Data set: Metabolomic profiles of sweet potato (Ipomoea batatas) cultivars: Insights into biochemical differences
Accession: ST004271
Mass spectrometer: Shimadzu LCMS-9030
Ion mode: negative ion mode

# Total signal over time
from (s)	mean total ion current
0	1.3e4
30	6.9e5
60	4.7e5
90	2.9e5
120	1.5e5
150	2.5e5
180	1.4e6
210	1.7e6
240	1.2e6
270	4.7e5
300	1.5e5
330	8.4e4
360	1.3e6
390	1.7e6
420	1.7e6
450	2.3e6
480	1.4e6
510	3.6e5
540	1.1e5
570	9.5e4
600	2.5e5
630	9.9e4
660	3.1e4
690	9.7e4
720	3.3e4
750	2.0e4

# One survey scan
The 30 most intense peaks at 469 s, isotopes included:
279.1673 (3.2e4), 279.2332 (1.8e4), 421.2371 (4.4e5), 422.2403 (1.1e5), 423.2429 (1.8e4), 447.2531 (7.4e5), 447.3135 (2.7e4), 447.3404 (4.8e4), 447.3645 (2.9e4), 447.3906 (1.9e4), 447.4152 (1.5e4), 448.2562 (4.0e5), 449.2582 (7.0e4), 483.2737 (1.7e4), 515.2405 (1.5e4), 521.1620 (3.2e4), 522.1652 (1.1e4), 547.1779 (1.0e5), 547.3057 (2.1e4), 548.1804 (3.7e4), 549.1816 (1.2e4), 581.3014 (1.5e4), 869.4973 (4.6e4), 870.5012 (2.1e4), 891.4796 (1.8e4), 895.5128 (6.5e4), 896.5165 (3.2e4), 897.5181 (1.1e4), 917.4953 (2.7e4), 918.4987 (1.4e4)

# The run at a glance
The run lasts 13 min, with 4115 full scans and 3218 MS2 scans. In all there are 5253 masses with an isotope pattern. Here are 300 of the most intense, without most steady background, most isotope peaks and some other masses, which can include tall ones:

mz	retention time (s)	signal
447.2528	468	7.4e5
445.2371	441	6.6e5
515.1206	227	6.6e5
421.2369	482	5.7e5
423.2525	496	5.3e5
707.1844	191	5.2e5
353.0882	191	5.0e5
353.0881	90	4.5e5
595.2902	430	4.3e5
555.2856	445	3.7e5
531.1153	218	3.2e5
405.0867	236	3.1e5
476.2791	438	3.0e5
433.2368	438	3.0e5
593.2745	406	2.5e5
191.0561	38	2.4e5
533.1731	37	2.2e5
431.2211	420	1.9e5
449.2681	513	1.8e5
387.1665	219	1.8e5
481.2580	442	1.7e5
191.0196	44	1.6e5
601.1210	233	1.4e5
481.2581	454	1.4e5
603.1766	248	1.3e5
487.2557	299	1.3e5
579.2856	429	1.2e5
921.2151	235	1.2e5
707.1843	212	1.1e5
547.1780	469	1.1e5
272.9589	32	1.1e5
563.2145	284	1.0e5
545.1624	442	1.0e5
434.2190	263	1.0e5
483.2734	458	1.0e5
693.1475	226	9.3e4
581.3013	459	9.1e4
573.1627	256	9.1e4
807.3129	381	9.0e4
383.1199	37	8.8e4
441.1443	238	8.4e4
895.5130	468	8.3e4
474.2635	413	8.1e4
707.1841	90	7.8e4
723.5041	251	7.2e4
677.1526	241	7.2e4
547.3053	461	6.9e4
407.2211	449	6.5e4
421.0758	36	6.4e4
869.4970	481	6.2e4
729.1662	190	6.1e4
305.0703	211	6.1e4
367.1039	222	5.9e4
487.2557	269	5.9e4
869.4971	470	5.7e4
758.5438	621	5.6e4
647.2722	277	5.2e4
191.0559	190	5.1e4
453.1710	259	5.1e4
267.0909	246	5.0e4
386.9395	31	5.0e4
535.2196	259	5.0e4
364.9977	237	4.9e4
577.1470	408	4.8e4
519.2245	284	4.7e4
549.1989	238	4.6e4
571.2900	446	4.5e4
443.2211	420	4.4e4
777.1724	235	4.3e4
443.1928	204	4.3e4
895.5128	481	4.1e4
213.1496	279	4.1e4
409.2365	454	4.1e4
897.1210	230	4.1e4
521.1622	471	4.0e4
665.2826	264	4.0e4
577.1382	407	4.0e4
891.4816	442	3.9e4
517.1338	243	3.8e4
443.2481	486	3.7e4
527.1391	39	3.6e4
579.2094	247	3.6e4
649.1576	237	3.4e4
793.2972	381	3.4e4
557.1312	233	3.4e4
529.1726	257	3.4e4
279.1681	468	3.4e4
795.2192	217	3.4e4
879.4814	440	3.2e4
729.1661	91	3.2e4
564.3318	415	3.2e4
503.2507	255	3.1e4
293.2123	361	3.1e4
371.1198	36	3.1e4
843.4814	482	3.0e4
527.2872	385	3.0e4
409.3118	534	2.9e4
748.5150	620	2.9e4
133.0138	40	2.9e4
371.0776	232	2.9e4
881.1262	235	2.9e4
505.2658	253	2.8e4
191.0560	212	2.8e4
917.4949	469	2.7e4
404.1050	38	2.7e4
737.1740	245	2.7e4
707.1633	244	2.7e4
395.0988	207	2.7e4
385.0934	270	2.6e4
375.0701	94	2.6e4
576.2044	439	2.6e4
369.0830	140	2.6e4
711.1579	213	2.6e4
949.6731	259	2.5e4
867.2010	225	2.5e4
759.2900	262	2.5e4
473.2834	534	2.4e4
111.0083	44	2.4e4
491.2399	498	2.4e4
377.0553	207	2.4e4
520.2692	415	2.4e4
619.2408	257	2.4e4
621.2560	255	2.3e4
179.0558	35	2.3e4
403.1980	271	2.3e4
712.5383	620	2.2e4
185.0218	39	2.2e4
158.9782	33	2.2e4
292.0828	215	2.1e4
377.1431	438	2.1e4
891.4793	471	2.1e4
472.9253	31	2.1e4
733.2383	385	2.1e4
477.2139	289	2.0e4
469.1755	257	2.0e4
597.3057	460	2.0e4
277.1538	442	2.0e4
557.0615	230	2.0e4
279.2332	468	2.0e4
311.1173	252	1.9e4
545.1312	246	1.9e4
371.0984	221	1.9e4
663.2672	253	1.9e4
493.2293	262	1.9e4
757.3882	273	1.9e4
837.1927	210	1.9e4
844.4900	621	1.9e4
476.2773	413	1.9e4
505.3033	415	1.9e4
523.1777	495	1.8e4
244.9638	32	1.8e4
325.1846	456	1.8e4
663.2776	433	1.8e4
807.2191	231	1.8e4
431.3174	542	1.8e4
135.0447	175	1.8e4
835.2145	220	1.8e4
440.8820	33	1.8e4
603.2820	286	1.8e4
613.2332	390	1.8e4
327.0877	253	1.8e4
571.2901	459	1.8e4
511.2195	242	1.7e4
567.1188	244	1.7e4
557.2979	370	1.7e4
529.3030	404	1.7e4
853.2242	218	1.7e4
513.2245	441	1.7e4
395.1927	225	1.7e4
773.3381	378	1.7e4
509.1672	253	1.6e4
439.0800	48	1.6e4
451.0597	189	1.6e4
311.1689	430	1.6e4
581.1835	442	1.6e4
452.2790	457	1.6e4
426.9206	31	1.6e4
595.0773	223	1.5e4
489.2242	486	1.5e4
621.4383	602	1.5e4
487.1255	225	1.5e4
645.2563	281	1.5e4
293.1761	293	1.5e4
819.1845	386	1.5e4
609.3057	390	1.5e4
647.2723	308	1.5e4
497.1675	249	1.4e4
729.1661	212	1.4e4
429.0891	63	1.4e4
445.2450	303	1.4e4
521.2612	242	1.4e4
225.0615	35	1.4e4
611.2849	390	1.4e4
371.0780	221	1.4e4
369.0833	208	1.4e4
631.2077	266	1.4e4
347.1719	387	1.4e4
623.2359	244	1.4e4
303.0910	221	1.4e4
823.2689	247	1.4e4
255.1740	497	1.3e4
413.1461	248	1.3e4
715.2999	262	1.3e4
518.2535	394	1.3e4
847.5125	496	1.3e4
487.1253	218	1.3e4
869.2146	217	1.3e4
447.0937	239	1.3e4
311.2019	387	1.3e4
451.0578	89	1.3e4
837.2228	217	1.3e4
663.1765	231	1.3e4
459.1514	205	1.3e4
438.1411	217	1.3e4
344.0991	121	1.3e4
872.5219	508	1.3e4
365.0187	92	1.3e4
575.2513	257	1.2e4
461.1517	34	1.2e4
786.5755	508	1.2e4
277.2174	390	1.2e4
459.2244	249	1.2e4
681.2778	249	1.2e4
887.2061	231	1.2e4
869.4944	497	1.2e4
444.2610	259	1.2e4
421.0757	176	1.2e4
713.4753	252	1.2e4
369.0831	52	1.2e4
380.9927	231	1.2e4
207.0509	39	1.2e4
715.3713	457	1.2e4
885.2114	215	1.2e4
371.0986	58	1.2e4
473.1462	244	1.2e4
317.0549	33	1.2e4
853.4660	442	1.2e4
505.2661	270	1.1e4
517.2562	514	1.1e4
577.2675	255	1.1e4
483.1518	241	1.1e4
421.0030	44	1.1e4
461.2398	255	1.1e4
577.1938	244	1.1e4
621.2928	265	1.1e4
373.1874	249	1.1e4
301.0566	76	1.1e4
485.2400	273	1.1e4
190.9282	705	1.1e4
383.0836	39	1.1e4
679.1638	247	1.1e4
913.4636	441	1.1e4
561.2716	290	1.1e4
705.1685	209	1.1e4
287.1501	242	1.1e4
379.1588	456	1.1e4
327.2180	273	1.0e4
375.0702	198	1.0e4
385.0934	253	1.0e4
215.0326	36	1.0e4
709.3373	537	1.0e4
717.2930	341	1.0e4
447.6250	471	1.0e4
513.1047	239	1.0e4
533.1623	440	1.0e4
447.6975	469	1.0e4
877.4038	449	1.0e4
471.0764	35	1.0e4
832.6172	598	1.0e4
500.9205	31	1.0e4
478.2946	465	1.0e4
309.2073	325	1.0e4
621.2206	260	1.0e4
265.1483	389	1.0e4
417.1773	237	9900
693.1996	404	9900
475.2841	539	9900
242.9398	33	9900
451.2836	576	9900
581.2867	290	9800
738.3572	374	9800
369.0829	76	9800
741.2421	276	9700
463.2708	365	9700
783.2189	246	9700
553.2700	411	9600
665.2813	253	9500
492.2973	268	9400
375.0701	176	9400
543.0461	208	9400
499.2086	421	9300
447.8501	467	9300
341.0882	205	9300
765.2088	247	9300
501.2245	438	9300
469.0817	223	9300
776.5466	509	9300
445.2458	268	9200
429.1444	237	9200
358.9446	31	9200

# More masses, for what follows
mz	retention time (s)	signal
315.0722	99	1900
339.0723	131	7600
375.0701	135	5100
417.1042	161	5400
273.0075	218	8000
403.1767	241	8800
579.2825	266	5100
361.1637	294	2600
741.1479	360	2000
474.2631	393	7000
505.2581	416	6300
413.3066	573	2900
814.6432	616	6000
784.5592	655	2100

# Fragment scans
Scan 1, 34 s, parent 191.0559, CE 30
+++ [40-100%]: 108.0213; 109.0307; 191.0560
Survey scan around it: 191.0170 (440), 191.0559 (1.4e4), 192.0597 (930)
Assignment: Tentatively Conduritol, OC1C=CC(O)C(O)C1O (C6H10O4, [M+HCOO]-). This scan alone may not settle the call. Confidence 0.57.
Chance of each structure for C6H10O4 [M+HCOO]-:
- 57% Conduritol, OC1C=CC(O)C(O)C1O
- 43% other
Annotated peaks:
- m/z 108.0213 C6H4O2-•
- m/z 191.0560 C7H11O6- precursor

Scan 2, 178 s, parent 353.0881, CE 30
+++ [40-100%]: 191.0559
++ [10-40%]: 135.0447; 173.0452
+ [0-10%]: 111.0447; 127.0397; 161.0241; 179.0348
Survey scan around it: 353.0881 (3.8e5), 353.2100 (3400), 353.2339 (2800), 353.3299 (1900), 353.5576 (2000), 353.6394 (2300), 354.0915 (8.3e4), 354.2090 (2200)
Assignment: [M-H]-, C16H18O9, O=C(C=Cc1ccc(O)c(O)c1)OC1CC(O)(C(=O)O)CC(O)C1O, Chlorogenic Acid [level 2].
Annotated peaks:
- m/z 111.0447 C6H7O2-
- m/z 127.0397 C6H7O3-
- m/z 135.0447 C8H7O2-
- m/z 161.0241 C9H5O3-
- m/z 173.0452 C7H9O5-
- m/z 191.0559 C7H11O6- quinate

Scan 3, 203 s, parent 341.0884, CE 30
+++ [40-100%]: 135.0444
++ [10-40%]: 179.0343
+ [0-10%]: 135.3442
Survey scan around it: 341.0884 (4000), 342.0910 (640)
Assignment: [M-H]- of C15H18O9; probably Caffeic acid hexoside, O=C(C=Cc1ccc(O)c(O)c1)OC1OC(CO)C(O)C(O)C1O or a near isomer. Confidence 0.81.
Chance of each structure for C15H18O9 [M-H]-:
- 13% Caffeic acid hexoside, O=C(C=Cc1ccc(O)c(O)c1)OC1OC(CO)C(O)C(O)C1O
- 5% O=C(C=Cc1ccc(O)c(O)c1)OC1C(O)C(O)C(O)C(O)C1O
- 5% O=CC(OC(=O)C=Cc1ccc(O)c(O)c1)C(O)C(O)C(O)CO
- 4% Glucocaffeic acid, O=C(O)C=Cc1ccc(OC2OC(CO)C(O)C(O)C2O)c(O)c1
- 3% Caffeic acid 3-glucoside, O=C(O)C=Cc1ccc(O)c(OC2OC(CO)C(O)C(O)C2O)c1
- 70% other
Annotated peaks:
- m/z 135.0444 C8H7O2-
- m/z 179.0343 C9H7O4-

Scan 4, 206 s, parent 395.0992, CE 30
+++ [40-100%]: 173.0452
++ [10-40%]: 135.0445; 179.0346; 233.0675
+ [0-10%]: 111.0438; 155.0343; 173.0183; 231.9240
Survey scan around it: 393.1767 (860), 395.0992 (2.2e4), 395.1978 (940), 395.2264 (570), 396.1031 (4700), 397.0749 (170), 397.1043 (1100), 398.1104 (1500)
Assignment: [M-H]- of C18H20O10; a weak lead is CC(=O)OC1C(O)CC(O)(C(=O)O)CC1OC(=O)C=Cc1ccc(O)c(O)c1 or something close to it. Confidence 0.53.
Chance of each structure for C18H20O10 [M-H]-:
- 35% CC(=O)OC1C(O)CC(O)(C(=O)O)CC1OC(=O)C=Cc1ccc(O)c(O)c1
- 6% CC(=O)OC1(C(=O)O)CC(O)C(OC(=O)C=Cc2ccc(O)c(O)c2)C(O)C1
- 5% CC(=O)OC1CC(O)(C(=O)O)CC(O)C1OC(=O)C=Cc1ccc(O)c(O)c1 (in silico)
- 54% other
Annotated peaks:
- m/z 135.0445 C8H7O2-
- m/z 155.0343 C7H7O4-
- m/z 173.0452 C7H9O5-
- m/z 179.0346 C9H7O4-

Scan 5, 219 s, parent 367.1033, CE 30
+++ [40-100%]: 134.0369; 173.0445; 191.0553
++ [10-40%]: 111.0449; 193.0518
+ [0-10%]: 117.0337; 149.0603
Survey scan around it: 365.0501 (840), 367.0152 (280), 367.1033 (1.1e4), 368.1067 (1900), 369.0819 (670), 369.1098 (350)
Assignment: Level 3: C17H20O9 | [M-H]- | 3-O-Feruloylquinic acid or isomer | COc1cc(C=CC(=O)OC2CC(O)(C(=O)O)CC(O)C2O)ccc1O Could also be Methyl chlorogenate (COC(=O)C1(O)CC(O)C(O)C(OC(=O)C=Cc2ccc(O)c(O)c2)C1).
Annotated peaks:
- m/z 111.0449 C6H7O2-
- m/z 117.0337 C8H5O-
- m/z 134.0369 C8H6O2-•
- m/z 149.0603 C9H9O2-
- m/z 173.0445 C7H9O5-
- m/z 191.0553 C7H11O6-

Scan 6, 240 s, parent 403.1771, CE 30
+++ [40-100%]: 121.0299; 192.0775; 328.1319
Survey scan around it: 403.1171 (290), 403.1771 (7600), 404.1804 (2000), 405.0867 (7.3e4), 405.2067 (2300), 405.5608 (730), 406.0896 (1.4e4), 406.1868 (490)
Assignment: [M+CH3COO]- of C20H24O5; a weak lead is 3,4-Divanillyltetrahydrofuran, COc1cc(CC2COCC2Cc2ccc(O)c(OC)c2)ccc1O or something close to it. Confidence 0.51.
Chance of each structure for C20H24O5 [M+CH3COO]-:
- 40% 3,4-Divanillyltetrahydrofuran, COc1cc(CC2COCC2Cc2ccc(O)c(OC)c2)ccc1O
- 11% COc1cc(CC2(Cc3ccc(O)c(OC)c3)CCCO2)ccc1O
- 3% COc1cc(CC2(Cc3ccc(O)c(OC)c3)CCOC2)ccc1O
- 46% other
Annotated peaks:
- m/z 121.0299 C7H5O2-
- m/z 328.1319 C19H20O5-•

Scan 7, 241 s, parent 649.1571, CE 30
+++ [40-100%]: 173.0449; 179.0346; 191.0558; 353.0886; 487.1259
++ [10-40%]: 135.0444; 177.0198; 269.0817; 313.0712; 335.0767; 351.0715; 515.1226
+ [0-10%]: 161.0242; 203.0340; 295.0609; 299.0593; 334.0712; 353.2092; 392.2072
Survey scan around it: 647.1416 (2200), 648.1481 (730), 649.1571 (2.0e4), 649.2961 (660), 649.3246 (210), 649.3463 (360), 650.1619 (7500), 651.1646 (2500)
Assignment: [M-H]- of C33H30O14; a weak lead is O=C(C=Cc1ccc(O)c(O)c1)OC1CC(O)(C(=O)O)CC(OC(=O)C=Cc2ccc(O)c(O)c2)C1OC(=O)Cc1ccc(O)cc1 or something close to it. Confidence 0.51.
Annotated peaks:
- m/z 135.0444 C8H7O2-
- m/z 161.0242 C9H5O3-
- m/z 173.0449 C7H9O5-
- m/z 177.0198 C9H5O4-
- m/z 179.0346 C9H7O4-
- m/z 191.0558 C7H11O6-
- m/z 203.0340 C11H7O4-
- m/z 269.0817 C16H13O4-
- m/z 295.0609 C17H11O5-
- m/z 313.0712 C17H13O6-
- m/z 335.0767 C16H15O8-
- m/z 351.0715 C16H15O9-
- m/z 353.0886 C16H17O9-
- m/z 487.1259 C24H23O11-

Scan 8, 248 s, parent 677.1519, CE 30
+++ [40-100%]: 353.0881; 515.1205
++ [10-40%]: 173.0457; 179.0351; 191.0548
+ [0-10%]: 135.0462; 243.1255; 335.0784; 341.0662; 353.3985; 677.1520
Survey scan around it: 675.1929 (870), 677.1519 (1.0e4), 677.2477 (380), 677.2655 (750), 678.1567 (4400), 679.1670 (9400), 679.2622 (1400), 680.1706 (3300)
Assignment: [M-H]-, C34H30O15, O=C(C=Cc1ccc(O)c(O)c1)OC1CC(O)(C(=O)O)CC(OC(=O)C=Cc2ccc(O)c(O)c2)C1OC(=O)C=Cc1ccc(O)c(O)c1, 3,4,5-tricaffeoylquinic acid [level 2].
Annotated peaks:
- m/z 173.0457 C7H9O5-
- m/z 179.0351 C9H7O4- caffeate
- m/z 191.0548 C7H11O6- quinate
- m/z 353.0881 C16H17O9-
- m/z 515.1205 C25H23O12-
- m/z 677.1520 C34H29O15- precursor

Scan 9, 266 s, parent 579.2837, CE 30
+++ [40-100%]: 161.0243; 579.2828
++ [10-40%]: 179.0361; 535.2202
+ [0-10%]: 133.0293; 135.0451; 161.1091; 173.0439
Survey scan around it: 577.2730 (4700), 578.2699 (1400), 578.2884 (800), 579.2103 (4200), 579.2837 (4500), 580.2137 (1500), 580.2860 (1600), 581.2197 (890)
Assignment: [M-H]- of C30H44O11; a weak lead is CC(C)C1(O)CCC2(C)C(OC3OC(COC(=O)C=Cc4ccc(O)c(O)c4)C(O)C(O)C3O)CCC(C)(O)C2C1 or something close to it. Confidence 0.51. Class: Prenol lipids.
Chance of each structure for C30H44O11 [M-H]-:
- 32% CC(C)C1(O)CCC2(C)C(OC3OC(COC(=O)C=Cc4ccc(O)c(O)c4)C(O)C(O)C3O)CCC(C)(O)C2C1
- 4% CC(C)C1CCC2(C)C(O)CCC(C)(O)C2C1OC1OC(COC(=O)C=Cc2ccc(O)c(O)c2)C(O)C(O)C1O (in silico)
- 64% other
Annotated peaks:
- m/z 133.0293 C8H5O2-
- m/z 135.0451 C8H7O2-
- m/z 161.0243 C9H5O3-
- m/z 535.2202 C27H35O11-
- m/z 579.2828 C30H43O11- precursor

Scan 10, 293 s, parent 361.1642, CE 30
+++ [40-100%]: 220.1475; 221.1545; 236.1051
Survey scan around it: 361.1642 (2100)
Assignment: Tentatively CC(C)(C)C1=CC(O)(CCC(=O)O)C=C(C(C)(C)C)C1=O (C17H26O4, [M-H+HCOONa]-). This ion alone may not settle the call. Confidence 0.61.
Annotated peaks:
- m/z 220.1475 C14H20O2-•
- m/z 221.1545 C14H21O2-
- m/z 236.1051 C13H16O4-•

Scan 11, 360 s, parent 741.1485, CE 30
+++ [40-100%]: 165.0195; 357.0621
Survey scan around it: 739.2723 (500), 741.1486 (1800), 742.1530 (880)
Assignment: Tentatively O=C(O)c1ccc(C(=O)OCCOC(=O)c2ccc(C(=O)OCCOC(=O)c3ccc(C(=O)OCCOC(=O)c4ccc(C(=O)O)cc4)cc3)cc2)cc1 (C38H30O16, [M-H]-). This scan alone may not settle the call. Confidence 0.51.
Chance of each structure for C38H30O16 [M-H]-:
- 51% O=C(O)c1ccc(C(=O)OCCOC(=O)c2ccc(C(=O)OCCOC(=O)c3ccc(C(=O)OCCOC(=O)c4ccc(C(=O)O)cc4)cc3)cc2)cc1
- 49% other
Annotated peaks:
- m/z 165.0195 C8H5O4-
- m/z 357.0621 C18H13O8-

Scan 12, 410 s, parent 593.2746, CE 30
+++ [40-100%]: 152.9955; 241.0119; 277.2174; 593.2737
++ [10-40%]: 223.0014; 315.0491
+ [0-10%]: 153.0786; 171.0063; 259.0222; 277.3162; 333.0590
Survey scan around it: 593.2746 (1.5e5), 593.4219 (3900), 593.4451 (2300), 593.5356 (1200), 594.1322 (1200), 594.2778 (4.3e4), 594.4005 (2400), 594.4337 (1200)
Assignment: Fragments are those of a lysophosphatidylinositol. Mass fits LPI 18:3, C27H47O12P, as [M-H]-. The chain is known only by its carbons and double bonds.
Annotated peaks:
- m/z 152.9955 C3H6O5P-
- m/z 171.0063 C3H8O6P-
- m/z 223.0014 C6H8O7P-
- m/z 241.0119 C6H10O8P-
- m/z 277.2174 C18H29O2-
- m/z 593.2737 C27H46O12P- precursor

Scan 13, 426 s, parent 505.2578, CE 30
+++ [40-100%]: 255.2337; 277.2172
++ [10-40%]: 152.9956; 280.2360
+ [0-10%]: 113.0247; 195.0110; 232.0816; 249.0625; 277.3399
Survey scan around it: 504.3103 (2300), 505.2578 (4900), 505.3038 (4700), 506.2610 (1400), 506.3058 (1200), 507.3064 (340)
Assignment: Tentatively the lipid LPG 18:3 (C24H43O9P, [M-H]-). Confidence 0.51.
Annotated peaks:
- m/z 113.0247 C5H5O3-
- m/z 152.9956 C3H6O5P-
- m/z 255.2337 C16H31O2-
- m/z 277.2172 C18H29O2-

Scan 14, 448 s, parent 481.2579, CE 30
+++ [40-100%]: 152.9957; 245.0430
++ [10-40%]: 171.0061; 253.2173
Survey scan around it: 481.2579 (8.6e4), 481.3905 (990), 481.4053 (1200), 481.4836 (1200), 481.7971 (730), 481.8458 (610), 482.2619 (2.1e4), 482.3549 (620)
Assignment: LPG 16:1, C22H43O9P, [M-H]-; lysophosphatidylglycerol by its class-specific fragments.
Annotated peaks:
- m/z 152.9957 C3H6O5P-
- m/z 171.0061 C3H8O6P-
- m/z 245.0430 C6H14O8P-
- m/z 253.2173 C16H29O2-

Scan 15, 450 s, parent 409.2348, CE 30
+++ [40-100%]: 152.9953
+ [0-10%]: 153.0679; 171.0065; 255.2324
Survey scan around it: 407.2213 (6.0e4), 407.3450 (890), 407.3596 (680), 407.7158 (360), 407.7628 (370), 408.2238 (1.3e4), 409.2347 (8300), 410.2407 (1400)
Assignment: Likely the lipid LPA 16:0 (C19H39O7P, [M-H]-). Confidence 0.80.
Annotated peaks:
- m/z 152.9953 C3H6O5P-
- m/z 153.0679 C5H14O3P-

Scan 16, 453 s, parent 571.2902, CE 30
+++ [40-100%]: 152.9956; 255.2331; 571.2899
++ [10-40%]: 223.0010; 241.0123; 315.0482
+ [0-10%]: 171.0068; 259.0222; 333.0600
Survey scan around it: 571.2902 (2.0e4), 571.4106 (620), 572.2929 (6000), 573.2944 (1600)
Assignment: Lipid: LPI 16:0 (C25H49O12P, [M-H]-).
Annotated peaks:
- m/z 152.9956 C3H6O5P-
- m/z 171.0068 C3H8O6P-
- m/z 223.0010 C6H8O7P-
- m/z 241.0123 C6H10O8P-
- m/z 255.2331 C16H31O2-
- m/z 315.0482 C9H16O10P-
- m/z 571.2899 C25H48O12P- precursor

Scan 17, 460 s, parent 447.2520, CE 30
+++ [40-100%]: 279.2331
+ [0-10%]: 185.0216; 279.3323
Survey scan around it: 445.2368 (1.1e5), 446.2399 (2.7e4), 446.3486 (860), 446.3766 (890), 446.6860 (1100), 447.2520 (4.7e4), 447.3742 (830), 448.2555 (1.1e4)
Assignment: [M-H]- of C22H41O7P; a weak lead is CCCCCC=CCC=CCCCCCCCC(=O)OCC(O)COP(=O)(O)OC or something close to it. Confidence 0.56.
Annotated peaks:
- m/z 279.2331 C18H31O2-

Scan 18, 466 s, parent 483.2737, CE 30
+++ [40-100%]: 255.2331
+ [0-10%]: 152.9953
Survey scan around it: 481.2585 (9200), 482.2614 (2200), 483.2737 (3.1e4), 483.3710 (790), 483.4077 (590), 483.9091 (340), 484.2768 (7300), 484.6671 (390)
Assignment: Level 3: LPG 16:0 | C22H45O9P | [M-H]-.
Annotated peaks:
- m/z 152.9953 C3H6O5P-
- m/z 255.2331 C16H31O2-

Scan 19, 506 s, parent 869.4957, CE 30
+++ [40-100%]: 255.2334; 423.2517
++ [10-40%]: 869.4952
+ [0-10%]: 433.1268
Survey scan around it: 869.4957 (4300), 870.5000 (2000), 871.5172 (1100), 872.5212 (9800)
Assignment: Tentatively the lipid PI 34:2 (C43H79O13P, [M+Cl]-). This ion alone may not settle the call. Confidence 0.51.
Annotated peaks:
- m/z 255.2334 C16H31O2-
- m/z 869.4952 C43H79ClO13P- precursor

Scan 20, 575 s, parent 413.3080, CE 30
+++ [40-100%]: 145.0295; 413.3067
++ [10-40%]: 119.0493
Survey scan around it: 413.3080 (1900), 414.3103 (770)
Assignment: [M-H]- of C27H42O3; a weak lead is [(Z)-octadec-9-enyl] (E)-3-(4-hydroxyphenyl)prop-2-enoate, CCCCCCCCC=CCCCCCCCCOC(=O)C=Cc1ccc(O)cc1 or something close to it. This scan alone may not settle the call. Confidence 0.54.
Annotated peaks:
- m/z 119.0493 C8H7O-
- m/z 145.0295 C9H5O2-
- m/z 413.3067 C27H41O3- precursor

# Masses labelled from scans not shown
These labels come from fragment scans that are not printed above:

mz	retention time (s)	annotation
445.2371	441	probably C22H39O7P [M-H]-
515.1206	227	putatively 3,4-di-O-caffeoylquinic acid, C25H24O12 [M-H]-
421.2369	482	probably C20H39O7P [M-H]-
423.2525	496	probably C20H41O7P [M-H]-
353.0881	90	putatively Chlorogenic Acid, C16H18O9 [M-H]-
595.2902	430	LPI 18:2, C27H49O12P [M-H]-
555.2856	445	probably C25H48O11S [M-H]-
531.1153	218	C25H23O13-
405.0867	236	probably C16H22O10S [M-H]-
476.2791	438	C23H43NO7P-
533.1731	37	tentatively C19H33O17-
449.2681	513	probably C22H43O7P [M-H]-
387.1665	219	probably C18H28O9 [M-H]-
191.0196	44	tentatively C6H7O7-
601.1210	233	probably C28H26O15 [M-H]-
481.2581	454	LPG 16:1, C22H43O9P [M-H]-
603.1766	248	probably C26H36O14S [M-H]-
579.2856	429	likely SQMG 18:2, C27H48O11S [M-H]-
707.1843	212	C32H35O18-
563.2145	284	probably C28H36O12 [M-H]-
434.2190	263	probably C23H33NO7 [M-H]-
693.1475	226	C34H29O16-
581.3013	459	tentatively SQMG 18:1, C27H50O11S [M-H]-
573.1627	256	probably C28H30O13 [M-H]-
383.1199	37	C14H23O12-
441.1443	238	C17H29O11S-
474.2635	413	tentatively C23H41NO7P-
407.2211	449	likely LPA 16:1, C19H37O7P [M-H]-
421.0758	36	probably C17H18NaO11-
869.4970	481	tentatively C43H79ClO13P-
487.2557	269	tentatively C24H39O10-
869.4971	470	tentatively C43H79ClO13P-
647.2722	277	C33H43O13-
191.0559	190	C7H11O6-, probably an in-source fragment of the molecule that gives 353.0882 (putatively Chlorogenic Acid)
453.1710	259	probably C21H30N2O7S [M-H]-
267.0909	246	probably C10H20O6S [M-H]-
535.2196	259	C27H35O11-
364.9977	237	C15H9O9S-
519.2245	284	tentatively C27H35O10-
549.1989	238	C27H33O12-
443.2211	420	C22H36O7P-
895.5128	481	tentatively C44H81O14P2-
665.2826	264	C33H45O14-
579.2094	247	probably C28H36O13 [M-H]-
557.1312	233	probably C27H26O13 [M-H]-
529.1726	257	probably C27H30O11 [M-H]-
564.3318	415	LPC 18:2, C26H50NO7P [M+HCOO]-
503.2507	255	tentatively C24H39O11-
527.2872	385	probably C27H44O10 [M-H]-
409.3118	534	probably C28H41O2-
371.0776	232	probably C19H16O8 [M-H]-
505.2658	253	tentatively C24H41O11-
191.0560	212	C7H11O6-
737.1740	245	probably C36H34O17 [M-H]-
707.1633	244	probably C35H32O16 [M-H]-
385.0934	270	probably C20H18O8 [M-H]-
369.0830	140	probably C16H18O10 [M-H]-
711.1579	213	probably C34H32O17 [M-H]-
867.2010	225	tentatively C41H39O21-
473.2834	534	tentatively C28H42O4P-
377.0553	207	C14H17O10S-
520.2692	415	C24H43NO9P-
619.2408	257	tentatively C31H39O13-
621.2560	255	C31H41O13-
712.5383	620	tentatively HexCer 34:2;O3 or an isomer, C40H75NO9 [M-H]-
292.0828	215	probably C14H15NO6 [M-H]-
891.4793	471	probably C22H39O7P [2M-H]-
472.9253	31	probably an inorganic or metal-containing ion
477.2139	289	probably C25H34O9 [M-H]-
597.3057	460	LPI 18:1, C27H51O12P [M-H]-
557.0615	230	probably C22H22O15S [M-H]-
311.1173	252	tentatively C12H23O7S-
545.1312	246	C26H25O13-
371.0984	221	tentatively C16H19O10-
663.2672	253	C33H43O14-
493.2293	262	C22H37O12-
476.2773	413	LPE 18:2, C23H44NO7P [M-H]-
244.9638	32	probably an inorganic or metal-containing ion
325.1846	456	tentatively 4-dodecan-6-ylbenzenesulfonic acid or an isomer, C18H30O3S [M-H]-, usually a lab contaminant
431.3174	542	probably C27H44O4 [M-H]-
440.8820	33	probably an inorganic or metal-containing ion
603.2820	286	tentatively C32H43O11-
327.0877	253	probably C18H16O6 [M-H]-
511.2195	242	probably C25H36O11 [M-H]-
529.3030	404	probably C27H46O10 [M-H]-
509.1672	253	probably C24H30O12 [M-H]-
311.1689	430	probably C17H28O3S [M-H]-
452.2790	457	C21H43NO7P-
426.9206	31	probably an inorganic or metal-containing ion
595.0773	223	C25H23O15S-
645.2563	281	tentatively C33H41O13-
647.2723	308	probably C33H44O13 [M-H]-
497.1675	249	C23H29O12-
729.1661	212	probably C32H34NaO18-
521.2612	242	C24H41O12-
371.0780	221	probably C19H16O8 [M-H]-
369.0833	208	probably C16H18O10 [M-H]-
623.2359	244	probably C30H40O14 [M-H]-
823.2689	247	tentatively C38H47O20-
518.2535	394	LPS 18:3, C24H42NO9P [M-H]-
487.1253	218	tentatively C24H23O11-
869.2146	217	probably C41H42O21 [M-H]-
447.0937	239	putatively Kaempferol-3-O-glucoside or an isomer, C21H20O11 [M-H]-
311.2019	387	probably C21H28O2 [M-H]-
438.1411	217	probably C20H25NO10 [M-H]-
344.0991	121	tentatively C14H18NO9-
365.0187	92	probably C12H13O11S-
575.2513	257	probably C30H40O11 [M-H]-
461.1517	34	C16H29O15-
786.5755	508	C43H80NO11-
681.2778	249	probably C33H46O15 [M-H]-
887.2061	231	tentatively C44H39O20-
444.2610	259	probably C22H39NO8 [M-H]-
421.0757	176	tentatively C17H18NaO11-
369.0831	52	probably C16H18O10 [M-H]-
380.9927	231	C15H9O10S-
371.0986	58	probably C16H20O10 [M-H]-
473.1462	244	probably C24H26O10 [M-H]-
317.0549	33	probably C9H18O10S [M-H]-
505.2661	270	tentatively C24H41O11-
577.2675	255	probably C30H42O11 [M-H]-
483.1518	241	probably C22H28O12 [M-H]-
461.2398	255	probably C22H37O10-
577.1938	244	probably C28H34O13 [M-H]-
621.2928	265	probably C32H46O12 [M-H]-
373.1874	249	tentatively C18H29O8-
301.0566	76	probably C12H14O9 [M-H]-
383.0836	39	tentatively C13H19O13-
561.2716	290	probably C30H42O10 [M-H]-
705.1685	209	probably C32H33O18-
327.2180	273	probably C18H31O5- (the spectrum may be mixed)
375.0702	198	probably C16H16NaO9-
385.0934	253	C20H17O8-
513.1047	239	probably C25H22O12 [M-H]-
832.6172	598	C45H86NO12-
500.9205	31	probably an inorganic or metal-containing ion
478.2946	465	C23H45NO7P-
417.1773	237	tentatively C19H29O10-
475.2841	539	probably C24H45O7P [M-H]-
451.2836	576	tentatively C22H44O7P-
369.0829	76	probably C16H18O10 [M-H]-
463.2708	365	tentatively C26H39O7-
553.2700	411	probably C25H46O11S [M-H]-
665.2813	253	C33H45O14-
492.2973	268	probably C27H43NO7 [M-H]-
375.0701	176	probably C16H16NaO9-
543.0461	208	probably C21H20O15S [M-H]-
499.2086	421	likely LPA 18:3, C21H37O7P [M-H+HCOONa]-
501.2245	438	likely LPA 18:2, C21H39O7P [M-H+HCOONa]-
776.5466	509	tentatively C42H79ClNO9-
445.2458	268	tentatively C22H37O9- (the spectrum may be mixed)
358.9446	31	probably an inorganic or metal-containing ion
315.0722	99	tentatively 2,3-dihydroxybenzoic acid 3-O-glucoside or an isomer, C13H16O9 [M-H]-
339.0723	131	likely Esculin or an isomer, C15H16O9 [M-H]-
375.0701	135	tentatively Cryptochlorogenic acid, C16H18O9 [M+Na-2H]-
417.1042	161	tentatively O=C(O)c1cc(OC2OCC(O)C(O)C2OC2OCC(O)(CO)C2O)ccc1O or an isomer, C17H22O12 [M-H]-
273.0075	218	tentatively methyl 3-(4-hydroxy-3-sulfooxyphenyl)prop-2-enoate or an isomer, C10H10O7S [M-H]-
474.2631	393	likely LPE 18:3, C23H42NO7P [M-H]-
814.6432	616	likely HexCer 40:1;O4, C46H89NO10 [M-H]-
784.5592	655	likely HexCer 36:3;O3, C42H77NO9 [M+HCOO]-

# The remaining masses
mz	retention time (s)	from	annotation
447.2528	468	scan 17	tentatively CCCCCC=CCC=CCCCCCCCC(=O)OCC(O)COP(=O)(O)OC or an isomer, C22H41O7P [M-H]-
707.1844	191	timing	probably [2M-H]- of the molecule that gives 353.0882 (putatively Chlorogenic Acid)
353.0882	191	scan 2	putatively Chlorogenic Acid, C16H18O9 [M-H]-
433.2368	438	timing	probably [M-H]- of the molecule that gives 501.2245 (likely LPA 18:2)
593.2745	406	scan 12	LPI 18:3, C27H47O12P [M-H]-
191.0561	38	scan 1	tentatively Conduritol, C6H10O4 [M+HCOO]-
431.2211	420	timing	probably [M-H]- of the molecule that gives 499.2086 (likely LPA 18:3)
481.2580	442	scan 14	LPG 16:1, C22H43O9P [M-H]-
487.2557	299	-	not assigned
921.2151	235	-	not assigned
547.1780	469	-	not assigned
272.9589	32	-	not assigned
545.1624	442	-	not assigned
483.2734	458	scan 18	LPG 16:0, C22H45O9P [M-H]-
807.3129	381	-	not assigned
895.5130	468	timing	probably [2M-H]- of the molecule that gives 447.2528 (tentatively CCCCCC=CCC=CCCCCCCCC(=O)OCC(O)COP(=O)(O)OC or an isomer)
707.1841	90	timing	probably [2M-H]- of the molecule that gives 353.0881 (putatively Chlorogenic Acid)
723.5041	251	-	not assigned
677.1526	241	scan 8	putatively 3,4,5-tricaffeoylquinic acid, C34H30O15 [M-H]-
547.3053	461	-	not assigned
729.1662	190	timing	probably [2M+Na-2H]- of the molecule that gives 353.0882 (putatively Chlorogenic Acid)
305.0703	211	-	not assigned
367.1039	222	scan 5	tentatively 3-O-Feruloylquinic acid or an isomer, C17H20O9 [M-H]-
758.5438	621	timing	probably [M+HCOO]- of the molecule that gives 712.5383 (tentatively HexCer 34:2;O3 or an isomer)
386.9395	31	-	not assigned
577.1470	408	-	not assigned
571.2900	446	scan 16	LPI 16:0, C25H49O12P [M-H]-
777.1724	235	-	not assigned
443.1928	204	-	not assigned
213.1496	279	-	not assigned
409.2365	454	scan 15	likely LPA 16:0, C19H39O7P [M-H]-
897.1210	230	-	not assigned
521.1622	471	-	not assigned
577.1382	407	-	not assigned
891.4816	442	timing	probably [2M-H]- of the molecule that gives 445.2371 (C22H39O7P)
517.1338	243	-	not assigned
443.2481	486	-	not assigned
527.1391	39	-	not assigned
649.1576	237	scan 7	tentatively O=C(C=Cc1ccc(O)c(O)c1)OC1CC(O)(C(=O)O)CC(OC(=O)C=Cc2ccc(O)c(O)c2)C1OC(=O)Cc1ccc(O)cc1 or an isomer, C33H30O14 [M-H]-
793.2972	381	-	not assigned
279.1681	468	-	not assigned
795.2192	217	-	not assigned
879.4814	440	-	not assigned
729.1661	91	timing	probably [2M+Na-2H]- of the molecule that gives 353.0881 (putatively Chlorogenic Acid)
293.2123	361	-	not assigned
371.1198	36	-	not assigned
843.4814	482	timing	probably [2M-H]- of the molecule that gives 421.2369 (C20H39O7P)
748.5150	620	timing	probably [M+Cl]- of the molecule that gives 712.5383 (tentatively HexCer 34:2;O3 or an isomer)
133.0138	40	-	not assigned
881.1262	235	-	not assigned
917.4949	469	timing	probably [2M+Na-2H]- of the molecule that gives 447.2528 (tentatively CCCCCC=CCC=CCCCCCCCC(=O)OCC(O)COP(=O)(O)OC or an isomer)
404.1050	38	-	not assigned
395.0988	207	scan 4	tentatively CC(=O)OC1C(O)CC(O)(C(=O)O)CC1OC(=O)C=Cc1ccc(O)c(O)c1 or an isomer, C18H20O10 [M-H]-
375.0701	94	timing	probably [M+Na-2H]- of the molecule that gives 353.0881 (putatively Chlorogenic Acid)
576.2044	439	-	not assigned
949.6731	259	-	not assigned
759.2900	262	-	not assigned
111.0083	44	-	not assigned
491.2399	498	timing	probably [M-H+HCOONa]- of the molecule that gives 423.2525 (C20H41O7P)
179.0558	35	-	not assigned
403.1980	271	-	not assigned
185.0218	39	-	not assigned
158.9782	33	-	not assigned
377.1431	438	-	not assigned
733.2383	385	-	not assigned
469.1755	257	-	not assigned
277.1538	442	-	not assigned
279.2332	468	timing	probably an in-source fragment of the molecule that gives 447.2528 (tentatively CCCCCC=CCC=CCCCCCCCC(=O)OCC(O)COP(=O)(O)OC or an isomer)
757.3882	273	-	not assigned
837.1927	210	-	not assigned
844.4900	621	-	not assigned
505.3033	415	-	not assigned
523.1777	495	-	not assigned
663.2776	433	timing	probably [M-H+HCOONa]- of the molecule that gives 595.2902 (LPI 18:2)
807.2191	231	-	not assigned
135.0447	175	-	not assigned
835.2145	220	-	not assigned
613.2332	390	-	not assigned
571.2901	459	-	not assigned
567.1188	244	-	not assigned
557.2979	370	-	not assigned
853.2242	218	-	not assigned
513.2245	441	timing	probably [M-H+HCOONa]- of the molecule that gives 445.2371 (C22H39O7P)
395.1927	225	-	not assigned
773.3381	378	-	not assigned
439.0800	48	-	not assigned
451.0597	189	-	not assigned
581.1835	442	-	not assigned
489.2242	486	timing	probably [M-H+HCOONa]- of the molecule that gives 421.2369 (C20H39O7P)
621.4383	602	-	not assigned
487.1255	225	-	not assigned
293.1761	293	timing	probably [M-H]- of the molecule that gives 361.1637 (tentatively CC(C)(C)C1=CC(O)(CCC(=O)O)C=C(C(C)(C)C)C1=O), usually a lab contaminant
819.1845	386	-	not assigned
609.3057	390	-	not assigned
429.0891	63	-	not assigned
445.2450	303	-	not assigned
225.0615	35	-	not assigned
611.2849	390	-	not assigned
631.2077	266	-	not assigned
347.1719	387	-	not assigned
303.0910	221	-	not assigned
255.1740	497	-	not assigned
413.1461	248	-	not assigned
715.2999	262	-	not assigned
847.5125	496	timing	probably [2M-H]- of the molecule that gives 423.2525 (C20H41O7P)
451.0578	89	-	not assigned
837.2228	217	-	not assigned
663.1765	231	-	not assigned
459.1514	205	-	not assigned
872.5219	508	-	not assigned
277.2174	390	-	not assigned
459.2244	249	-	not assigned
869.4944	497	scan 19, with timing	tentatively PI 34:2, C43H79O13P [M+Cl]-, though it may just be [2M+Na-2H]- of the molecule that gives 423.2525 (C20H41O7P)
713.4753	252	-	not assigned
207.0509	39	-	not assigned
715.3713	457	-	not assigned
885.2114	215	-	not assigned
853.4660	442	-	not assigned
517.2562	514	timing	probably [M-H+HCOONa]- of the molecule that gives 449.2681 (C22H43O7P)
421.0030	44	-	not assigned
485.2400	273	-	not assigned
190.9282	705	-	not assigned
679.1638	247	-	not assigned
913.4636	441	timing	probably [2M+Na-2H]- of the molecule that gives 445.2371 (C22H39O7P)
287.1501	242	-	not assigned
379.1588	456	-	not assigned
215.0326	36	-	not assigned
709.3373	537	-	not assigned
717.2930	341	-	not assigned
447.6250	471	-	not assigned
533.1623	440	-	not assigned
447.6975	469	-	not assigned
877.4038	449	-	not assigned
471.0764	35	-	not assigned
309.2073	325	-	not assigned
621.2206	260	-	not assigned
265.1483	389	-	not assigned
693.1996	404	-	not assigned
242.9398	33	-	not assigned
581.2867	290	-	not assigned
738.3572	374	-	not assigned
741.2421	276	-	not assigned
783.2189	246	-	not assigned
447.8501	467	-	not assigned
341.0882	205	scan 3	likely Caffeic acid hexoside or an isomer, C15H18O9 [M-H]-
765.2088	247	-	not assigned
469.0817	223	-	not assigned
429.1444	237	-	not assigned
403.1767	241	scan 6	tentatively 3,4-Divanillyltetrahydrofuran or an isomer, C20H24O5 [M+CH3COO]-
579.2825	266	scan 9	tentatively CC(C)C1(O)CCC2(C)C(OC3OC(COC(=O)C=Cc4ccc(O)c(O)c4)C(O)C(O)C3O)CCC(C)(O)C2C1 or an isomer, C30H44O11 [M-H]-
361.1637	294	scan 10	tentatively CC(C)(C)C1=CC(O)(CCC(=O)O)C=C(C(C)(C)C)C1=O, C17H26O4 [M-H+HCOONa]-, usually a lab contaminant
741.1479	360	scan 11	tentatively O=C(O)c1ccc(C(=O)OCCOC(=O)c2ccc(C(=O)OCCOC(=O)c3ccc(C(=O)OCCOC(=O)c4ccc(C(=O)O)cc4)cc3)cc2)cc1, C38H30O16 [M-H]-, usually a lab contaminant
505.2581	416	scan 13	tentatively LPG 18:3, C24H43O9P [M-H]-
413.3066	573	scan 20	tentatively [(Z)-octadec-9-enyl] (E)-3-(4-hydroxyphenyl)prop-2-enoate or an isomer, C27H42O3 [M-H]-

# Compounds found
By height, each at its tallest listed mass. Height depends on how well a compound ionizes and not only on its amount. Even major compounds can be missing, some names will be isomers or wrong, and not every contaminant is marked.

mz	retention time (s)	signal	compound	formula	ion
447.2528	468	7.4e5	tentatively CCCCCC=CCC=CCCCCCCCC(=O)OCC(O)COP(=O)(O)OC or an isomer	C22H41O7P	[M-H]-
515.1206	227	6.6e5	putatively 3,4-di-O-caffeoylquinic acid	C25H24O12	[M-H]-
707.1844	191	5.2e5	putatively Chlorogenic Acid	C16H18O9	probably [2M-H]-
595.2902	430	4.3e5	LPI 18:2	C27H49O12P	[M-H]-
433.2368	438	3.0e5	likely LPA 18:2	C21H39O7P	probably [M-H]-
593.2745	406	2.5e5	LPI 18:3	C27H47O12P	[M-H]-
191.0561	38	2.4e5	tentatively Conduritol	C6H10O4	[M+HCOO]-
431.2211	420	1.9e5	likely LPA 18:3	C21H37O7P	probably [M-H]-
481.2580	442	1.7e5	LPG 16:1	C22H43O9P	[M-H]-
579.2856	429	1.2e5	likely SQMG 18:2	C27H48O11S	[M-H]-
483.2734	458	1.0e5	LPG 16:0	C22H45O9P	[M-H]-
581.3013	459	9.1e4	tentatively SQMG 18:1	C27H50O11S	[M-H]-
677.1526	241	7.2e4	putatively 3,4,5-tricaffeoylquinic acid	C34H30O15	[M-H]-
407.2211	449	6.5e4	likely LPA 16:1	C19H37O7P	[M-H]-
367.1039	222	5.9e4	tentatively 3-O-Feruloylquinic acid or an isomer	C17H20O9	[M-H]-
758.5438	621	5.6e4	tentatively HexCer 34:2;O3 or an isomer	C40H75NO9	probably [M+HCOO]-
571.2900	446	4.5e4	LPI 16:0	C25H49O12P	[M-H]-
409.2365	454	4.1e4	likely LPA 16:0	C19H39O7P	[M-H]-
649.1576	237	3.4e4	tentatively O=C(C=Cc1ccc(O)c(O)c1)OC1CC(O)(C(=O)O)CC(OC(=O)C=Cc2ccc(O)c(O)c2)C1OC(=O)Cc1ccc(O)cc1 or an isomer	C33H30O14	[M-H]-
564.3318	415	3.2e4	LPC 18:2	C26H50NO7P	[M+HCOO]-
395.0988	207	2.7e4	tentatively CC(=O)OC1C(O)CC(O)(C(=O)O)CC1OC(=O)C=Cc1ccc(O)c(O)c1 or an isomer	C18H20O10	[M-H]-
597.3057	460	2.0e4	LPI 18:1	C27H51O12P	[M-H]-
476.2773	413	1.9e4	LPE 18:2	C23H44NO7P	[M-H]-
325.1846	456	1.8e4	tentatively 4-dodecan-6-ylbenzenesulfonic acid or an isomer, usually a lab contaminant	C18H30O3S	[M-H]-
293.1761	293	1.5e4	tentatively CC(C)(C)C1=CC(O)(CCC(=O)O)C=C(C(C)(C)C)C1=O, usually a lab contaminant	C17H26O4	probably [M-H]-
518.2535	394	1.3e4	LPS 18:3	C24H42NO9P	[M-H]-
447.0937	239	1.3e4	putatively Kaempferol-3-O-glucoside or an isomer	C21H20O11	[M-H]-
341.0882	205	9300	likely Caffeic acid hexoside or an isomer	C15H18O9	[M-H]-
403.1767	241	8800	tentatively 3,4-Divanillyltetrahydrofuran or an isomer	C20H24O5	[M+CH3COO]-
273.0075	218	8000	tentatively methyl 3-(4-hydroxy-3-sulfooxyphenyl)prop-2-enoate or an isomer	C10H10O7S	[M-H]-
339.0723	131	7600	likely Esculin or an isomer	C15H16O9	[M-H]-
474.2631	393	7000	likely LPE 18:3	C23H42NO7P	[M-H]-
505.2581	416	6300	tentatively LPG 18:3	C24H43O9P	[M-H]-
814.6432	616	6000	likely HexCer 40:1;O4	C46H89NO10	[M-H]-
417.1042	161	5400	tentatively O=C(O)c1cc(OC2OCC(O)C(O)C2OC2OCC(O)(CO)C2O)ccc1O or an isomer	C17H22O12	[M-H]-
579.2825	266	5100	tentatively CC(C)C1(O)CCC2(C)C(OC3OC(COC(=O)C=Cc4ccc(O)c(O)c4)C(O)C(O)C3O)CCC(C)(O)C2C1 or an isomer	C30H44O11	[M-H]-
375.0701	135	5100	tentatively Cryptochlorogenic acid	C16H18O9	[M+Na-2H]-
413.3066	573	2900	tentatively [(Z)-octadec-9-enyl] (E)-3-(4-hydroxyphenyl)prop-2-enoate or an isomer	C27H42O3	[M-H]-
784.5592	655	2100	likely HexCer 36:3;O3	C42H77NO9	[M+HCOO]-
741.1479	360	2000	tentatively O=C(O)c1ccc(C(=O)OCCOC(=O)c2ccc(C(=O)OCCOC(=O)c3ccc(C(=O)OCCOC(=O)c4ccc(C(=O)O)cc4)cc3)cc2)cc1, usually a lab contaminant	C38H30O16	[M-H]-
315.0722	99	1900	tentatively 2,3-dihydroxybenzoic acid 3-O-glucoside or an isomer	C13H16O9	[M-H]-